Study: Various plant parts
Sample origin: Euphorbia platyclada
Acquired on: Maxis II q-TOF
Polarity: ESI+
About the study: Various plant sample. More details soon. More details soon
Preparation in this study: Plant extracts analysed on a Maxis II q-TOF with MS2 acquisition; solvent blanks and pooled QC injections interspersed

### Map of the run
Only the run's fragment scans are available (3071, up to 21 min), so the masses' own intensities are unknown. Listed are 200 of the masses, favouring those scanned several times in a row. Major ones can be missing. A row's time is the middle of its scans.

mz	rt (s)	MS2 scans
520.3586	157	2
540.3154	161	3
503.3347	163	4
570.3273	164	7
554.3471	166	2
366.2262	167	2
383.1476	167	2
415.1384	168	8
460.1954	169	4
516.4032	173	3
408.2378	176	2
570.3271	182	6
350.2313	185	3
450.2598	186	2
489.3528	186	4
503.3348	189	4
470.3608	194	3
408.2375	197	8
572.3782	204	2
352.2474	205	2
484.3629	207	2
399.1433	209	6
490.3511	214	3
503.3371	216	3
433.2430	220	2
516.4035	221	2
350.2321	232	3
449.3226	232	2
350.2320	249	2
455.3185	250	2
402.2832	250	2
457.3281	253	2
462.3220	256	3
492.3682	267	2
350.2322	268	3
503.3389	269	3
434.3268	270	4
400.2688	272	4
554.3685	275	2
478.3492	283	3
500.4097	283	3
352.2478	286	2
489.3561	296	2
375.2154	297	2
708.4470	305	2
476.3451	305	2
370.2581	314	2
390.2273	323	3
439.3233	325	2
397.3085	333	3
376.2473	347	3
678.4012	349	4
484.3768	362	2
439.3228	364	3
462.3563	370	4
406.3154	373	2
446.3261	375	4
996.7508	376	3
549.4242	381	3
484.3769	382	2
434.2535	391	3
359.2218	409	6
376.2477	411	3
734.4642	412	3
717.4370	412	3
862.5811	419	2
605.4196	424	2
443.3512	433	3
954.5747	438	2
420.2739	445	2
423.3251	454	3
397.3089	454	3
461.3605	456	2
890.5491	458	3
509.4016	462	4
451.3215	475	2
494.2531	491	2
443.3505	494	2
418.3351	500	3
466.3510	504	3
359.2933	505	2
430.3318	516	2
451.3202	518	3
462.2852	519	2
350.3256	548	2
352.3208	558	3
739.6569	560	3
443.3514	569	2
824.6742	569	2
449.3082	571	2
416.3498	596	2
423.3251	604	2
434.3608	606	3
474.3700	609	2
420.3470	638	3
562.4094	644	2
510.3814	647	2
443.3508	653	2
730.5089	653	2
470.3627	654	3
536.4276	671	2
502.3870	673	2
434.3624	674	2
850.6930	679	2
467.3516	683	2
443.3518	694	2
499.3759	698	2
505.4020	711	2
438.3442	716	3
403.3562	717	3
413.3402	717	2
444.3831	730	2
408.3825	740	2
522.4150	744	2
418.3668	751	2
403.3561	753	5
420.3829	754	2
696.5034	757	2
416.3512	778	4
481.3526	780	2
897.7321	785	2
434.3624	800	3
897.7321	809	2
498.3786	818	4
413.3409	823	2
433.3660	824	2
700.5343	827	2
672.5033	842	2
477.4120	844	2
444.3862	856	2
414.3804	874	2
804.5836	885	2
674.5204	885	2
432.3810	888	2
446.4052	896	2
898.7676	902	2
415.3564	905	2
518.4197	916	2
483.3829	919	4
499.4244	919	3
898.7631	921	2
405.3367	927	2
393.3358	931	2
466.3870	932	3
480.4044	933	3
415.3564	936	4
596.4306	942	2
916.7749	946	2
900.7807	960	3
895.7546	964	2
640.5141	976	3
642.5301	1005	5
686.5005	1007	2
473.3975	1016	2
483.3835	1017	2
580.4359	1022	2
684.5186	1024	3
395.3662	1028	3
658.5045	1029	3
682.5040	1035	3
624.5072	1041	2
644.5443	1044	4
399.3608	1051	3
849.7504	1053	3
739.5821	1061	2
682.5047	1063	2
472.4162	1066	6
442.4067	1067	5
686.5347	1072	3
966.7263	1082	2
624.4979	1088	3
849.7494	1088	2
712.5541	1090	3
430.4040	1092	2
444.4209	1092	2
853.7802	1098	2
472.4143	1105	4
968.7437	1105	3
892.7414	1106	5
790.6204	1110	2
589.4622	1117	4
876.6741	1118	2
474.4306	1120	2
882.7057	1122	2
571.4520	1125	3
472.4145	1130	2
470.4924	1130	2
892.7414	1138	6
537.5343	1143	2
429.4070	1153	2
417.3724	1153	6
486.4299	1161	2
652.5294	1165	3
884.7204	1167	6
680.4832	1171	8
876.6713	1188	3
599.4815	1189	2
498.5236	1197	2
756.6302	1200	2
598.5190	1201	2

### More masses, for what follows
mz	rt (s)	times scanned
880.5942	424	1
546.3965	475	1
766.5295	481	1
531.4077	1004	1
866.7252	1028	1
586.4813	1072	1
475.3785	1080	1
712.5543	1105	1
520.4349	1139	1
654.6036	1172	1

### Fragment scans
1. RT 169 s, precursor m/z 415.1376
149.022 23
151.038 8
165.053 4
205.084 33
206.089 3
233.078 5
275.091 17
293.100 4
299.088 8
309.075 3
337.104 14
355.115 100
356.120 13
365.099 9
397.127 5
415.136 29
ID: Ion C22H23O8+, likely [M+H]+ of C22H22O8; structure open.
Assigned peaks:
149.022: C8H5O3+
151.038: C8H7O3+
165.053: C9H9O3+
205.084: C12H13O3+
233.078: C13H13O4+
275.091: C15H15O5+
299.088: C17H15O5+
337.104: C20H17O5+ loss of C2H6O3
355.115: C20H19O6+ loss of C2H4O2
365.099: C21H17O6+
397.127: C22H21O7+ loss of H2O
415.136: C22H23O8+ precursor

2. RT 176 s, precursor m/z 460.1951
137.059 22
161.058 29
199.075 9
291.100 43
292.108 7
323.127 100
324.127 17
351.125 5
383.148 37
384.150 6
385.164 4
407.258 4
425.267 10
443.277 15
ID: Tentatively Dimeric coniferyl acetate, COc1cc(C2Oc3c(OC)cc(C=CCOC(C)=O)cc3C2COC(C)=O)ccc1O (C24H26O8, [M+NH4]+).
Candidates for C24H26O8 [M+NH4]+, with the chance of each:
Dimeric coniferyl acetate, COc1cc(C2Oc3c(OC)cc(C=CCOC(C)=O)cc3C2COC(C)=O)ccc1O (57%)
not listed (43%)
Assigned peaks:
137.059: C8H9O2+
161.058: C10H9O2+
199.075: C13H11O2+
323.127: C20H19O4+
351.125: C21H19O5+
383.148: C22H23O6+ loss of C2H7NO2

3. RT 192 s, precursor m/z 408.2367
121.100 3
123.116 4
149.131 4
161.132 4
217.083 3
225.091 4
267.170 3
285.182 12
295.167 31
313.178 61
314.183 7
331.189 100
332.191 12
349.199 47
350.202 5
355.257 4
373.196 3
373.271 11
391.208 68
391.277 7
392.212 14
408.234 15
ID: Ion C22H34NO6+, likely [M+NH4]+ of C22H30O6; structure open.
Assigned peaks:
123.116: C9H15+
285.182: C19H25O2+
295.167: C20H23O2+
313.178: C20H25O3+
331.189: C20H27O4+ loss of C2H7NO2
349.199: C20H29O5+ loss of C2H5NO
391.208: C22H31O6+ loss of NH3
408.234: C22H34NO6+ precursor

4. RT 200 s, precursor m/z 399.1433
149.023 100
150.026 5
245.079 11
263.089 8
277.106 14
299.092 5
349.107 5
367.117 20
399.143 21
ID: Ion C22H23O7+, likely [M+H]+ of C22H22O7; structure open.
Assigned peaks:
149.023: C8H5O3+
245.079: C14H13O4+
263.089: C14H15O5+
277.106: C15H17O5+
299.092: C17H15O5+
349.107: C21H17O5+
367.117: C21H19O6+ loss of CH4O
399.143: C22H23O7+ precursor

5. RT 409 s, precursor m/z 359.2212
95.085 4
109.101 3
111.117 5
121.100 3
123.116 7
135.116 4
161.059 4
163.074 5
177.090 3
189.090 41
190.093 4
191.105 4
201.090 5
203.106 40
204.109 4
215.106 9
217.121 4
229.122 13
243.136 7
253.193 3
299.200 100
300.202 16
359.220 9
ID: Ion C22H31O4+, likely [M+H]+ of C22H30O4; structure open.
Candidates, with the chance of each:
CC(=O)OC1CC2C(C)C3=CC(=O)OC3=CC2C2(C)CCCC(C)(C)C12 as [M+H]+ (10%)
CC(=O)OC1CCC2(C)C3CC4OC(=O)C(C)=C4C=C3CCC2C1(C)C as [M+H]+ (5%)
CC(=O)OCC1(C)CCCC2(C)C3CC4(O)OC(=O)C=C4C(C)C3CCC12 as [M+H-H2O]+ (3%)
not listed (82%)
Assigned peaks:
95.085: C7H11+
111.117: C8H15+
123.116: C9H15+
163.074: C10H11O2+
189.090: C12H13O2+
201.090: C13H13O2+
203.106: C13H15O2+
215.106: C14H15O2+
217.121: C14H17O2+
229.122: C15H17O2+
243.136: C16H19O2+
299.200: C20H27O2+ loss of C2H4O2
359.220: C22H31O4+ precursor

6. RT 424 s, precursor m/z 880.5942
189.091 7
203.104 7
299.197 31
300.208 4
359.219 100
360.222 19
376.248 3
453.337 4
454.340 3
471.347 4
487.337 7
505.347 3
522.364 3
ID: Tentatively the lipid PI 36:2 (C45H83O13P, [M+NH4]+).
Assigned peaks:
189.091: C12H13O2+
203.104: C13H15O2+
487.337: C23H52O8P+

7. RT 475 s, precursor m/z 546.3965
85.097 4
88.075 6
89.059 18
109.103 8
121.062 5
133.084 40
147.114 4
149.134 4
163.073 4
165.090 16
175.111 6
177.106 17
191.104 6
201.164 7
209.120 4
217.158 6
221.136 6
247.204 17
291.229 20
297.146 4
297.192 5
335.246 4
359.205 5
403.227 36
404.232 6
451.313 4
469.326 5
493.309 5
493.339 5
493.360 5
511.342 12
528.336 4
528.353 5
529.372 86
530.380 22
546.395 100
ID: Tentatively CCCCCCCCCc1ccc(OCCOCCOCCOCCOCCOCCOCCO)cc1 (C29H52O8, [M+NH4]+). Class: Phenol ethers.
Candidates for C29H52O8 [M+NH4]+, with the chance of each:
CCCCCCCCCc1ccc(OCCOCCOCCOCCOCCOCCOCCO)cc1 (51%)
CCCCCCCCCc1ccccc1OCCOCCOCCOCCOCCOCCOCCO (4%)
not listed (45%)
Assigned peaks:
109.103: C8H13+
163.073: C10H11O2+
165.090: C10H13O2+
175.111: C12H15O+
191.104: C12H15O2+
201.164: C15H21+
217.158: C15H21O+
247.204: C17H27O+
291.229: C19H31O2+
297.146: C19H21O3+
297.192: C13H29O7+
335.246: C17H35O6+
359.205: C18H31O7+
403.227: C20H35O8+
529.372: C29H53O8+ loss of NH3
546.395: C29H56NO8+ precursor

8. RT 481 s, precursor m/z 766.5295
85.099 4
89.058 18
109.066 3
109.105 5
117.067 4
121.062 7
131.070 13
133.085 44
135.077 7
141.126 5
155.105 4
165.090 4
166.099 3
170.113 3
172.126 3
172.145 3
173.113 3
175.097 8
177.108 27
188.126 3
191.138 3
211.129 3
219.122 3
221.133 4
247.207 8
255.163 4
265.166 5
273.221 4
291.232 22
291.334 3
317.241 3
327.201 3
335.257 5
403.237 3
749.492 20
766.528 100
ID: Likely CCCCCCCCCc1ccc(OCCOCCOCCOCCOCCOCCOCCOCCOCCOCCOCCOCCO)cc1 (C39H72O13, [M+NH4]+).
Candidates for C39H72O13 [M+NH4]+, with the chance of each:
CCCCCCCCCc1ccc(OCCOCCOCCOCCOCCOCCOCCOCCOCCOCCOCCOCCO)cc1 (71%)
not listed (29%)
Assigned peaks:
85.099: C6H13+ (piece *CCCCCC)
89.058: C4H9O2+ (piece *CCOCCO)
109.066: C7H9O+
131.070: C6H11O3+
141.126: C9H17O+
155.105: C9H15O2+
165.090: C10H13O2+
175.097: C8H15O4+
188.126: C9H18NO3+
219.122: C10H19O5+
221.133: C17H17+
247.207: C17H27O+ (piece *CCOc1ccc(CCCCCCCCC)cc1)
265.166: C12H25O6+ (piece *CCOCCOCCOCCOCCOCCO)
273.221: C19H29O+
291.232: C19H31O2+ (piece *CCOCCOc1ccc(CCCCCCCCC)cc1)
327.201: C14H31O8+ (piece *OCCOCCOCCOCCOCCOCCOCCO)
335.257: C21H35O3+ (piece *CCOCCOCCOc1ccc(CCCCCCCCC)cc1)
403.237: C31H31+
766.528: C39H76NO13+ precursor

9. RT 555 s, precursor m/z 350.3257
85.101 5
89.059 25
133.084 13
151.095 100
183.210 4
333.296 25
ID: Likely 2-[2-(2-tridecoxyethoxy)ethoxy]ethanol, CCCCCCCCCCCCCOCCOCCOCCO or a close isomer (C19H40O4, [M+NH4]+). Class: Organooxygen compounds.
Assigned peaks:
85.101: C6H13+
151.095: C6H15O4+
333.296: C19H41O4+ loss of NH3

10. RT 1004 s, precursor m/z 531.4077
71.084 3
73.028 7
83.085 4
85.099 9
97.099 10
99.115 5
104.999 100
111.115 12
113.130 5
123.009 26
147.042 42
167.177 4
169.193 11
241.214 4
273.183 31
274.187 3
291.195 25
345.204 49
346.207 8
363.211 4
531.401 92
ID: C30H58O5S, [M+H]+, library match (level 2). SMILES CCCCCCCCCCCCOC(=O)CCSCCC(=O)OCCCCCCC(O)CCCCC Chain isomers are possible. (Carboxylic acids and derivatives).
Assigned peaks:
71.084: C5H11+
73.028: C3H5O2+
83.085: C6H11+
97.099: C7H13+
99.115: C7H15+
104.999: C3H5O2S+
111.115: C8H15+
167.177: C12H23+
241.214: C15H29O2+
273.183: C18H25O2+
531.401: C30H59O5S+ precursor

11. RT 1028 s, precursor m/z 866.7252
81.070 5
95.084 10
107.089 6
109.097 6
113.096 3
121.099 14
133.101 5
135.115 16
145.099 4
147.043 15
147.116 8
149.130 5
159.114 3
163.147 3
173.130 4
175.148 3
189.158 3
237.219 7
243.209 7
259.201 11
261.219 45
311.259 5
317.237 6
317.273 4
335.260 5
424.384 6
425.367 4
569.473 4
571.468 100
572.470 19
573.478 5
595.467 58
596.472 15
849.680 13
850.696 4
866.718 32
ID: Level 3: TG 52:7 | C55H92O6 | [M+NH4]+.
Assigned peaks:
81.070: C6H9+
95.084: C7H11+
147.043: C9H7O2+
147.116: C11H15+
173.130: C13H17+
237.219: C16H29O+
243.209: C18H27+
261.219: C18H29O+
311.259: C19H35O3+
571.468: C37H63O4+
595.467: C39H63O4+
850.696: C54H92NO6+ loss of CH4
866.718: C55H96NO6+ precursor

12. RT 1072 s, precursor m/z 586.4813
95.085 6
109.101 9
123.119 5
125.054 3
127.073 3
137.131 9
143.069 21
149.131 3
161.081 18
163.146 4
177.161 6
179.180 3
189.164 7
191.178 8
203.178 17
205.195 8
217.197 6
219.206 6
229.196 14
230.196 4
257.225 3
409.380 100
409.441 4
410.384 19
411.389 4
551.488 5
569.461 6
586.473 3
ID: [M+NH4]+ of C37H60O4; a weak lead is C=C(C)C1CCC2(C)CCC3(C)C(CCC4C5(C)CCC(OC(=O)CC(C)(C)CC(=O)O)C(C)(C)C5CCC43C)C12 or something close to it. Class: Prenol lipids.
Candidates for C37H60O4 [M+NH4]+, with the chance of each:
C=C(C)C1CCC2(C)CCC3(C)C(CCC4C5(C)CCC(OC(=O)CC(C)(C)CC(=O)O)C(C)(C)C5CCC43C)C12 (27%)
not listed (73%)
Assigned peaks:
95.085: C7H11+
109.101: C8H13+
143.069: C7H11O3+
161.081: C7H13O4+
163.146: C12H19+
229.196: C17H25+
409.380: C30H49+
409.441: C28H57O+
569.461: C37H61O4+ loss of NH3

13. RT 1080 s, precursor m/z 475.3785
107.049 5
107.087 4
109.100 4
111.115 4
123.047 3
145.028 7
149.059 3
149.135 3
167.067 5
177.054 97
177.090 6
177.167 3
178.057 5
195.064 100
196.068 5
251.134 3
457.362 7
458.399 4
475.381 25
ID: [M+H]+ of C30H50O4; a weak lead is icosyl (E)-3-(4-hydroxy-3-methoxyphenyl)prop-2-enoate, CCCCCCCCCCCCCCCCCCCCOC(=O)C=Cc1ccc(O)c(OC)c1 or something close to it. Class: Cinnamic acids and derivatives.
Assigned peaks:
107.049: C7H7O+
109.100: C8H13+
145.028: C9H5O2+
177.054: C10H9O3+
177.090: C11H13O2+
195.064: C10H11O4+
457.362: C30H49O3+ loss of H2O
475.381: C30H51O4+ precursor

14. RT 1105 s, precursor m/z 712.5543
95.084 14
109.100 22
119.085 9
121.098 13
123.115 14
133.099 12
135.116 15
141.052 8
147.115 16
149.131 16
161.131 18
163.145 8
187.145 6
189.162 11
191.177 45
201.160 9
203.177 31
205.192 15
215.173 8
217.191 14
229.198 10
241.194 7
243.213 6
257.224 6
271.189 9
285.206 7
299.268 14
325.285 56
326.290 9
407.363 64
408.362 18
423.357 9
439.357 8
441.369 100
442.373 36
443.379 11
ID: [M+NH4]+ of C44H70O6; a weak lead is C=C(C)C1CCC2(CCC(=O)OC3CCCC3)CCC3(C)C(CCC4C5(C)CCC(OC(=O)CC(C)(C)CC(=O)O)C(C)(C)C5CCC43C)C12 or something close to it.
Assigned peaks:
95.084: C7H11+
109.100: C8H13+
119.085: C9H11+
123.115: C9H15+
135.116: C10H15+
147.115: C11H15+
241.194: C18H25+
243.213: C18H27+
257.224: C19H29+
271.189: C15H27O4+
285.206: C16H29O4+
325.285: C24H37+
407.363: C30H47+
408.362: C29H46N+
423.357: C30H47O+
439.357: C30H47O2+
441.369: C30H49O2+

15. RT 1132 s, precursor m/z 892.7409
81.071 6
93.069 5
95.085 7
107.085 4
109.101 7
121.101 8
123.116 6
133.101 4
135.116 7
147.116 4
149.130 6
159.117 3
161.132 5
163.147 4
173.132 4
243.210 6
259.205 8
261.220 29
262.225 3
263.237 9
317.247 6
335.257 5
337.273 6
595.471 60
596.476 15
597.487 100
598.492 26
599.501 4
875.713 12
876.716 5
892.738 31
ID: [M+NH4]+ of TG 54:8, C57H94O6 (rule-based lipid annotation).
Assigned peaks:
81.071: C6H9+
93.069: C7H9+
95.085: C7H11+
109.101: C8H13+
123.116: C9H15+
135.116: C10H15+
163.147: C12H19+
243.210: C18H27+
259.205: C18H27O+
261.220: C18H29O+
263.237: C18H31O+
317.247: C21H33O2+
335.257: C21H35O3+
337.273: C21H37O3+
595.471: C39H63O4+
597.487: C39H65O4+
875.713: C57H95O6+ loss of NH3
892.738: C57H98NO6+ precursor

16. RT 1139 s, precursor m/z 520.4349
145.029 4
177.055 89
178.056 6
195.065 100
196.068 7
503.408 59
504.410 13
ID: [M+NH4]+ of C32H54O4; a weak lead is Docosyl trans-ferulate, CCCCCCCCCCCCCCCCCCCCCCOC(=O)C=Cc1ccc(O)c(OC)c1 or something close to it. Class: Cinnamic acids and derivatives.
Assigned peaks:
177.055: C10H9O3+
195.065: C10H11O4+
503.408: C32H55O4+ loss of NH3

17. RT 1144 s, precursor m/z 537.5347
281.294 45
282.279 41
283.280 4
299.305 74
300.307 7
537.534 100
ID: [M+H]+ of C34H68N2O2; a weak lead is N-[2-(hexadecanoylamino)ethyl]hexadecanamide, CCCCCCCCCCCCCCCC(=O)NCCNC(=O)CCCCCCCCCCCCCCC or something close to it. Class: Fatty Acyls.
Assigned peaks:
281.294: C18H37N2+
282.279: C18H36NO+
299.305: C18H39N2O+
537.534: C34H69N2O2+ precursor

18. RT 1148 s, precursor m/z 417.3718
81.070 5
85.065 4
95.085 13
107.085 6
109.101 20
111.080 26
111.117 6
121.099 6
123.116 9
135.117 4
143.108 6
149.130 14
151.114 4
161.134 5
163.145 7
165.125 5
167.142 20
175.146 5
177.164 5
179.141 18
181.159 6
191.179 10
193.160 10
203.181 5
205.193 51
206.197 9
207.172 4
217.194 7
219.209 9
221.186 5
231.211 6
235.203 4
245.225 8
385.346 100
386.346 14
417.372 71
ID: Ion C28H49O2+, likely [M+H]+ of C28H48O2; structure open.
Assigned peaks:
81.070: C6H9+
85.065: C5H9O+
95.085: C7H11+
107.085: C8H11+
109.101: C8H13+
111.080: C7H11O+
111.117: C8H15+
123.116: C9H15+
135.117: C10H15+
143.108: C8H15O2+
165.125: C11H17O+
167.142: C11H19O+
175.146: C13H19+
179.141: C12H19O+
181.159: C12H21O+
193.160: C13H21O+
207.172: C14H23O+
219.209: C16H27+
231.211: C17H27+
245.225: C18H29+
385.346: C27H45O+ loss of CH4O
417.372: C28H49O2+ precursor

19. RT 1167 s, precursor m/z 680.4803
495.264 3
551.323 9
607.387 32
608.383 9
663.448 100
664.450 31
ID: Likely Tris(2,4-di-tert-butylphenyl)phosphate, CC(C)(C)c1ccc(OP(=O)(Oc2ccc(C(C)(C)C)cc2C(C)(C)C)Oc2ccc(C(C)(C)C)cc2C(C)(C)C)c(C(C)(C)C)c1 (C42H63O4P, [M+NH4]+). A better scan would help confirm this.
Candidates for C42H63O4P [M+NH4]+, with the chance of each:
Tris(2,4-di-tert-butylphenyl)phosphate, CC(C)(C)c1ccc(OP(=O)(Oc2ccc(C(C)(C)C)cc2C(C)(C)C)Oc2ccc(C(C)(C)C)cc2C(C)(C)C)c(C(C)(C)C)c1 (70%)
not listed (30%)
Assigned peaks:
551.323: C34H48O4P+
607.387: C38H56O4P+ loss of C4H11N
608.383: C37H55NO4P+ loss of C5H12
663.448: C42H64O4P+ loss of NH3

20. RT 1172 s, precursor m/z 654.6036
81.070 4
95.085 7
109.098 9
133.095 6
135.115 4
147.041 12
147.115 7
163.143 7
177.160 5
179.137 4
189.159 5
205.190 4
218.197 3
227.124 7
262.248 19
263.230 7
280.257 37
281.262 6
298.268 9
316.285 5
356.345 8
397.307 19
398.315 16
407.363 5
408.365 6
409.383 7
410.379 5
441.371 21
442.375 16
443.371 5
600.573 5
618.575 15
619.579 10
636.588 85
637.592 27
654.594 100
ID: Tentatively the lipid Cer 40:1;O4 (C40H79NO5, [M+H]+).

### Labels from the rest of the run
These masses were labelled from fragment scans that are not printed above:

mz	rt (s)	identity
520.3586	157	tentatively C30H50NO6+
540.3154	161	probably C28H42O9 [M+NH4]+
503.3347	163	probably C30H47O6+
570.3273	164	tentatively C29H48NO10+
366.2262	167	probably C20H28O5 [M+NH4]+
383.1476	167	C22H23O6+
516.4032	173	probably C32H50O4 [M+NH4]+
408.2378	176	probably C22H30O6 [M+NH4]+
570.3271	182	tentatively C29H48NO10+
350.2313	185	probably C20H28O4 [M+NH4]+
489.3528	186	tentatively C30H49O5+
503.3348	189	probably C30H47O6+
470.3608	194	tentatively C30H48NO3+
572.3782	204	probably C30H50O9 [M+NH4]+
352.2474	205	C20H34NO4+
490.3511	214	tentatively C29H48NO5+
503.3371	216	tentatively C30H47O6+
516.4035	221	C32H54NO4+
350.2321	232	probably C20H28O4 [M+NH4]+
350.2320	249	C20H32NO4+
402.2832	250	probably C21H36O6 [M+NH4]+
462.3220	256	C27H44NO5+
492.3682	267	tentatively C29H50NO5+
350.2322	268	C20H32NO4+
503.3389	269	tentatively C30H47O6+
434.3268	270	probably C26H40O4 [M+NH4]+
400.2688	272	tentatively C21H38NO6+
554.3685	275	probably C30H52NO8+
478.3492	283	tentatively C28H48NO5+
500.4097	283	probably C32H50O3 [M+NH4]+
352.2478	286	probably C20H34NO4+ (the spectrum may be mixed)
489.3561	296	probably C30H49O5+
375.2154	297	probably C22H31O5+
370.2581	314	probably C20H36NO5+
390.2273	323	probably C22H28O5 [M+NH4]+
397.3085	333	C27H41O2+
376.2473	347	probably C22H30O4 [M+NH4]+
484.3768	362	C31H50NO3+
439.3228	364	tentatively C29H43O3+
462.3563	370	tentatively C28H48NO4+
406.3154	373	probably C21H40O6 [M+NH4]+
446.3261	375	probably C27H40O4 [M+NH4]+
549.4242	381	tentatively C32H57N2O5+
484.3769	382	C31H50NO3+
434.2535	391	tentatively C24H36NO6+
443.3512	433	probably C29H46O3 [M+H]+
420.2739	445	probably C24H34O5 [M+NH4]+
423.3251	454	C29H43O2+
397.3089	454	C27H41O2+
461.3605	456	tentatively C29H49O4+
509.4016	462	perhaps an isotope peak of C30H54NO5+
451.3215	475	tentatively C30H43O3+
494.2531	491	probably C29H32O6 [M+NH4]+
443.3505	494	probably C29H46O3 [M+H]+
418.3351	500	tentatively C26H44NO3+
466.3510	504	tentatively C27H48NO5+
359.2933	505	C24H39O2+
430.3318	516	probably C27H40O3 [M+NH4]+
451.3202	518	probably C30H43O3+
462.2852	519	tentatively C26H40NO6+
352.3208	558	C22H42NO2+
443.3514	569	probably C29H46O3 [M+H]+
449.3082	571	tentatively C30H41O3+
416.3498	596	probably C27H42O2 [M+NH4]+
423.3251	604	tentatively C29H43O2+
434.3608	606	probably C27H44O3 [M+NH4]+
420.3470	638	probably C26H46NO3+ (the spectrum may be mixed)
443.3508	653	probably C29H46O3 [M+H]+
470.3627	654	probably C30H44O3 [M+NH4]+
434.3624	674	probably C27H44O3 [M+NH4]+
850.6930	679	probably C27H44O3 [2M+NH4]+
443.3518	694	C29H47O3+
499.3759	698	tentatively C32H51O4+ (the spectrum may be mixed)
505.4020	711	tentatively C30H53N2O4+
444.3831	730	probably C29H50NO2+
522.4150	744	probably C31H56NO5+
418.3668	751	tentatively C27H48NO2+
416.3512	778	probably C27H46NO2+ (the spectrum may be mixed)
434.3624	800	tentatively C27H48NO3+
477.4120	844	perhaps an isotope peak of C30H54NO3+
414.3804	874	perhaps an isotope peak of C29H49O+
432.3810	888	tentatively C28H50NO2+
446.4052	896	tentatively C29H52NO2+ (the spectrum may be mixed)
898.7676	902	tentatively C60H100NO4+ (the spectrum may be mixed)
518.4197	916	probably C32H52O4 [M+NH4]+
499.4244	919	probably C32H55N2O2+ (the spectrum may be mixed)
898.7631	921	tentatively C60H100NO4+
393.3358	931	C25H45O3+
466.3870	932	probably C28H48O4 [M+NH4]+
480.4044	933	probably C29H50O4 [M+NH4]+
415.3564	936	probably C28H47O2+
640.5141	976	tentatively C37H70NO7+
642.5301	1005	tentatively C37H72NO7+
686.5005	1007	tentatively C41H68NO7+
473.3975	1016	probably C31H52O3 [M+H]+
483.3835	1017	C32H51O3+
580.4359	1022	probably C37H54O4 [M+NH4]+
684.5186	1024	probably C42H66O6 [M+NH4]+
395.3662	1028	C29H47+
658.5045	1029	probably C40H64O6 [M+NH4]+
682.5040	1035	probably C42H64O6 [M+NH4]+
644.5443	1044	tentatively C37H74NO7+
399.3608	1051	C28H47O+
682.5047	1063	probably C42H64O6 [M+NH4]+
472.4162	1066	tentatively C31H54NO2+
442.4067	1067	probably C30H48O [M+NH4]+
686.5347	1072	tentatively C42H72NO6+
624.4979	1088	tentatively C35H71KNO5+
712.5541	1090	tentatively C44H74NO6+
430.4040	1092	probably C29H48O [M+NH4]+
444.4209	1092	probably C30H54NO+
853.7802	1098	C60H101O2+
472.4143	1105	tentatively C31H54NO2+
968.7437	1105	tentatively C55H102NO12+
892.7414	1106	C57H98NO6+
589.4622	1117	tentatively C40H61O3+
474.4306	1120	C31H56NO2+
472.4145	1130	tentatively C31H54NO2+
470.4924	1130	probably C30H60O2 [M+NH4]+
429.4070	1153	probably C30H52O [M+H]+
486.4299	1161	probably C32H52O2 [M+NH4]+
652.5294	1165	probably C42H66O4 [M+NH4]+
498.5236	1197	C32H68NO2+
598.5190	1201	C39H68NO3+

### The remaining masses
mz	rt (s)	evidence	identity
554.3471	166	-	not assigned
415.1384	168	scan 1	probably C22H22O8 [M+H]+
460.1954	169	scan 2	tentatively Dimeric coniferyl acetate, C24H26O8 [M+NH4]+
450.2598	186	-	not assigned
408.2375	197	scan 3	probably C22H30O6 [M+NH4]+
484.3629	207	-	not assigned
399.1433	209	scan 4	probably C22H22O7 [M+H]+
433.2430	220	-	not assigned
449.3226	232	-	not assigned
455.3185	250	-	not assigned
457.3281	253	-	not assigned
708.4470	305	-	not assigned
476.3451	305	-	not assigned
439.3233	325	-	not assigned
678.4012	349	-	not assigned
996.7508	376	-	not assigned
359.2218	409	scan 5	probably C22H30O4 [M+H]+
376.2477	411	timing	probably [M+NH4]+ of the molecule that gives 359.2218 (C22H30O4)
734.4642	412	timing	probably [2M+NH4]+ of the molecule that gives 359.2218 (C22H30O4)
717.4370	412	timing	probably [2M+H]+ of the molecule that gives 359.2218 (C22H30O4)
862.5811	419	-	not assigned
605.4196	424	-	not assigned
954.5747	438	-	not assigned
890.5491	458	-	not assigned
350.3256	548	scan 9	likely 2-[2-(2-tridecoxyethoxy)ethoxy]ethanol or an isomer, C19H40O4 [M+NH4]+, usually a lab contaminant
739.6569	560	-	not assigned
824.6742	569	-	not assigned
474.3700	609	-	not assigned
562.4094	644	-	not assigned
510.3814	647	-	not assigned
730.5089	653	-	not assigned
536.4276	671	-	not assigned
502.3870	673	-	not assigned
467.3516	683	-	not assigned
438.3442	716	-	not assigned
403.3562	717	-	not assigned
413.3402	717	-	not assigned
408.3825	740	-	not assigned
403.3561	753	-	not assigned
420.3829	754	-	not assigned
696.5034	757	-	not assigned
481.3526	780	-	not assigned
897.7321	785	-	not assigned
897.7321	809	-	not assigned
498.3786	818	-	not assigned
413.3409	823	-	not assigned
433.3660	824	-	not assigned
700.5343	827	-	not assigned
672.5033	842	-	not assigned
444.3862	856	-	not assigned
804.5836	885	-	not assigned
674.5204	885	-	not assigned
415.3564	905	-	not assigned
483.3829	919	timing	probably [M+H-H2O]+ of the molecule that gives 518.4197 (C32H52O4)
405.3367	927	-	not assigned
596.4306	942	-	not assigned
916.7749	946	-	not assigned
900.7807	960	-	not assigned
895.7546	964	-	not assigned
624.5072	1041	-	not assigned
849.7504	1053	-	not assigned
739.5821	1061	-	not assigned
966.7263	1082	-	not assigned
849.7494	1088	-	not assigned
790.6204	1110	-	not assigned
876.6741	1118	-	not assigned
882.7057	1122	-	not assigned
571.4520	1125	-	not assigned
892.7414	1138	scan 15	TG 54:8, C57H94O6 [M+NH4]+
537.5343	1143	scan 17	tentatively N-[2-(hexadecanoylamino)ethyl]hexadecanamide or an isomer, C34H68N2O2 [M+H]+, usually a lab contaminant
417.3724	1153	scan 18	probably C28H48O2 [M+H]+
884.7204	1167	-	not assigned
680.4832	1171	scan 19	likely Tris(2,4-di-tert-butylphenyl)phosphate, C42H63O4P [M+NH4]+, usually a lab contaminant
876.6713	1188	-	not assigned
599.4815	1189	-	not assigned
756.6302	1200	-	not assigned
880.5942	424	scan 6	tentatively PI 36:2, C45H83O13P [M+NH4]+
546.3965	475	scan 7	tentatively CCCCCCCCCc1ccc(OCCOCCOCCOCCOCCOCCOCCO)cc1, C29H52O8 [M+NH4]+, usually a lab contaminant
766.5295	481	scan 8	likely CCCCCCCCCc1ccc(OCCOCCOCCOCCOCCOCCOCCOCCOCCOCCOCCOCCO)cc1, C39H72O13 [M+NH4]+, usually a lab contaminant
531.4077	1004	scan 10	putatively CCCCCCCCCCCCOC(=O)CCSCCC(=O)OCCCCCCC(O)CCCCC or an isomer, C30H58O5S [M+H]+, usually a lab contaminant
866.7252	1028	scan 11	TG 52:7, C55H92O6 [M+NH4]+
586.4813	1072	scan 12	tentatively C=C(C)C1CCC2(C)CCC3(C)C(CCC4C5(C)CCC(OC(=O)CC(C)(C)CC(=O)O)C(C)(C)C5CCC43C)C12 or an isomer, C37H60O4 [M+NH4]+
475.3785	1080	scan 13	tentatively icosyl (E)-3-(4-hydroxy-3-methoxyphenyl)prop-2-enoate or an isomer, C30H50O4 [M+H]+
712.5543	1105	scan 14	tentatively C=C(C)C1CCC2(CCC(=O)OC3CCCC3)CCC3(C)C(CCC4C5(C)CCC(OC(=O)CC(C)(C)CC(=O)O)C(C)(C)C5CCC43C)C12 or an isomer, C44H70O6 [M+NH4]+
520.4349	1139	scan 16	tentatively Docosyl trans-ferulate or an isomer, C32H54O4 [M+NH4]+
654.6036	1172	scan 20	tentatively Cer 40:1;O4, C40H79NO5 [M+H]+

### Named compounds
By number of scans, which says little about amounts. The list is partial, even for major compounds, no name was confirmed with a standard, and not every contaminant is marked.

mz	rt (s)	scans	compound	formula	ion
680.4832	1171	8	likely Tris(2,4-di-tert-butylphenyl)phosphate, usually a lab contaminant	C42H63O4P	[M+NH4]+
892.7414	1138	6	TG 54:8	C57H94O6	[M+NH4]+
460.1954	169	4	tentatively Dimeric coniferyl acetate	C24H26O8	[M+NH4]+
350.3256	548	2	likely 2-[2-(2-tridecoxyethoxy)ethoxy]ethanol or an isomer, usually a lab contaminant	C19H40O4	[M+NH4]+
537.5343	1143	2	tentatively N-[2-(hexadecanoylamino)ethyl]hexadecanamide or an isomer, usually a lab contaminant	C34H68N2O2	[M+H]+
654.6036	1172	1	tentatively Cer 40:1;O4	C40H79NO5	[M+H]+
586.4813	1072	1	tentatively C=C(C)C1CCC2(C)CCC3(C)C(CCC4C5(C)CCC(OC(=O)CC(C)(C)CC(=O)O)C(C)(C)C5CCC43C)C12 or an isomer	C37H60O4	[M+NH4]+
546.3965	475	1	tentatively CCCCCCCCCc1ccc(OCCOCCOCCOCCOCCOCCOCCO)cc1, usually a lab contaminant	C29H52O8	[M+NH4]+
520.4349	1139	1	tentatively Docosyl trans-ferulate or an isomer	C32H54O4	[M+NH4]+
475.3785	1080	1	tentatively icosyl (E)-3-(4-hydroxy-3-methoxyphenyl)prop-2-enoate or an isomer	C30H50O4	[M+H]+
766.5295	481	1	likely CCCCCCCCCc1ccc(OCCOCCOCCOCCOCCOCCOCCOCCOCCOCCOCCOCCO)cc1, usually a lab contaminant	C39H72O13	[M+NH4]+
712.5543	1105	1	tentatively C=C(C)C1CCC2(CCC(=O)OC3CCCC3)CCC3(C)C(CCC4C5(C)CCC(OC(=O)CC(C)(C)CC(=O)O)C(C)(C)C5CCC43C)C12 or an isomer	C44H70O6	[M+NH4]+
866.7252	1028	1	TG 52:7	C55H92O6	[M+NH4]+
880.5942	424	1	tentatively PI 36:2	C45H83O13P	[M+NH4]+
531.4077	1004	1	putatively CCCCCCCCCCCCOC(=O)CCSCCC(=O)OCCCCCCC(O)CCCCC or an isomer, usually a lab contaminant	C30H58O5S	[M+H]+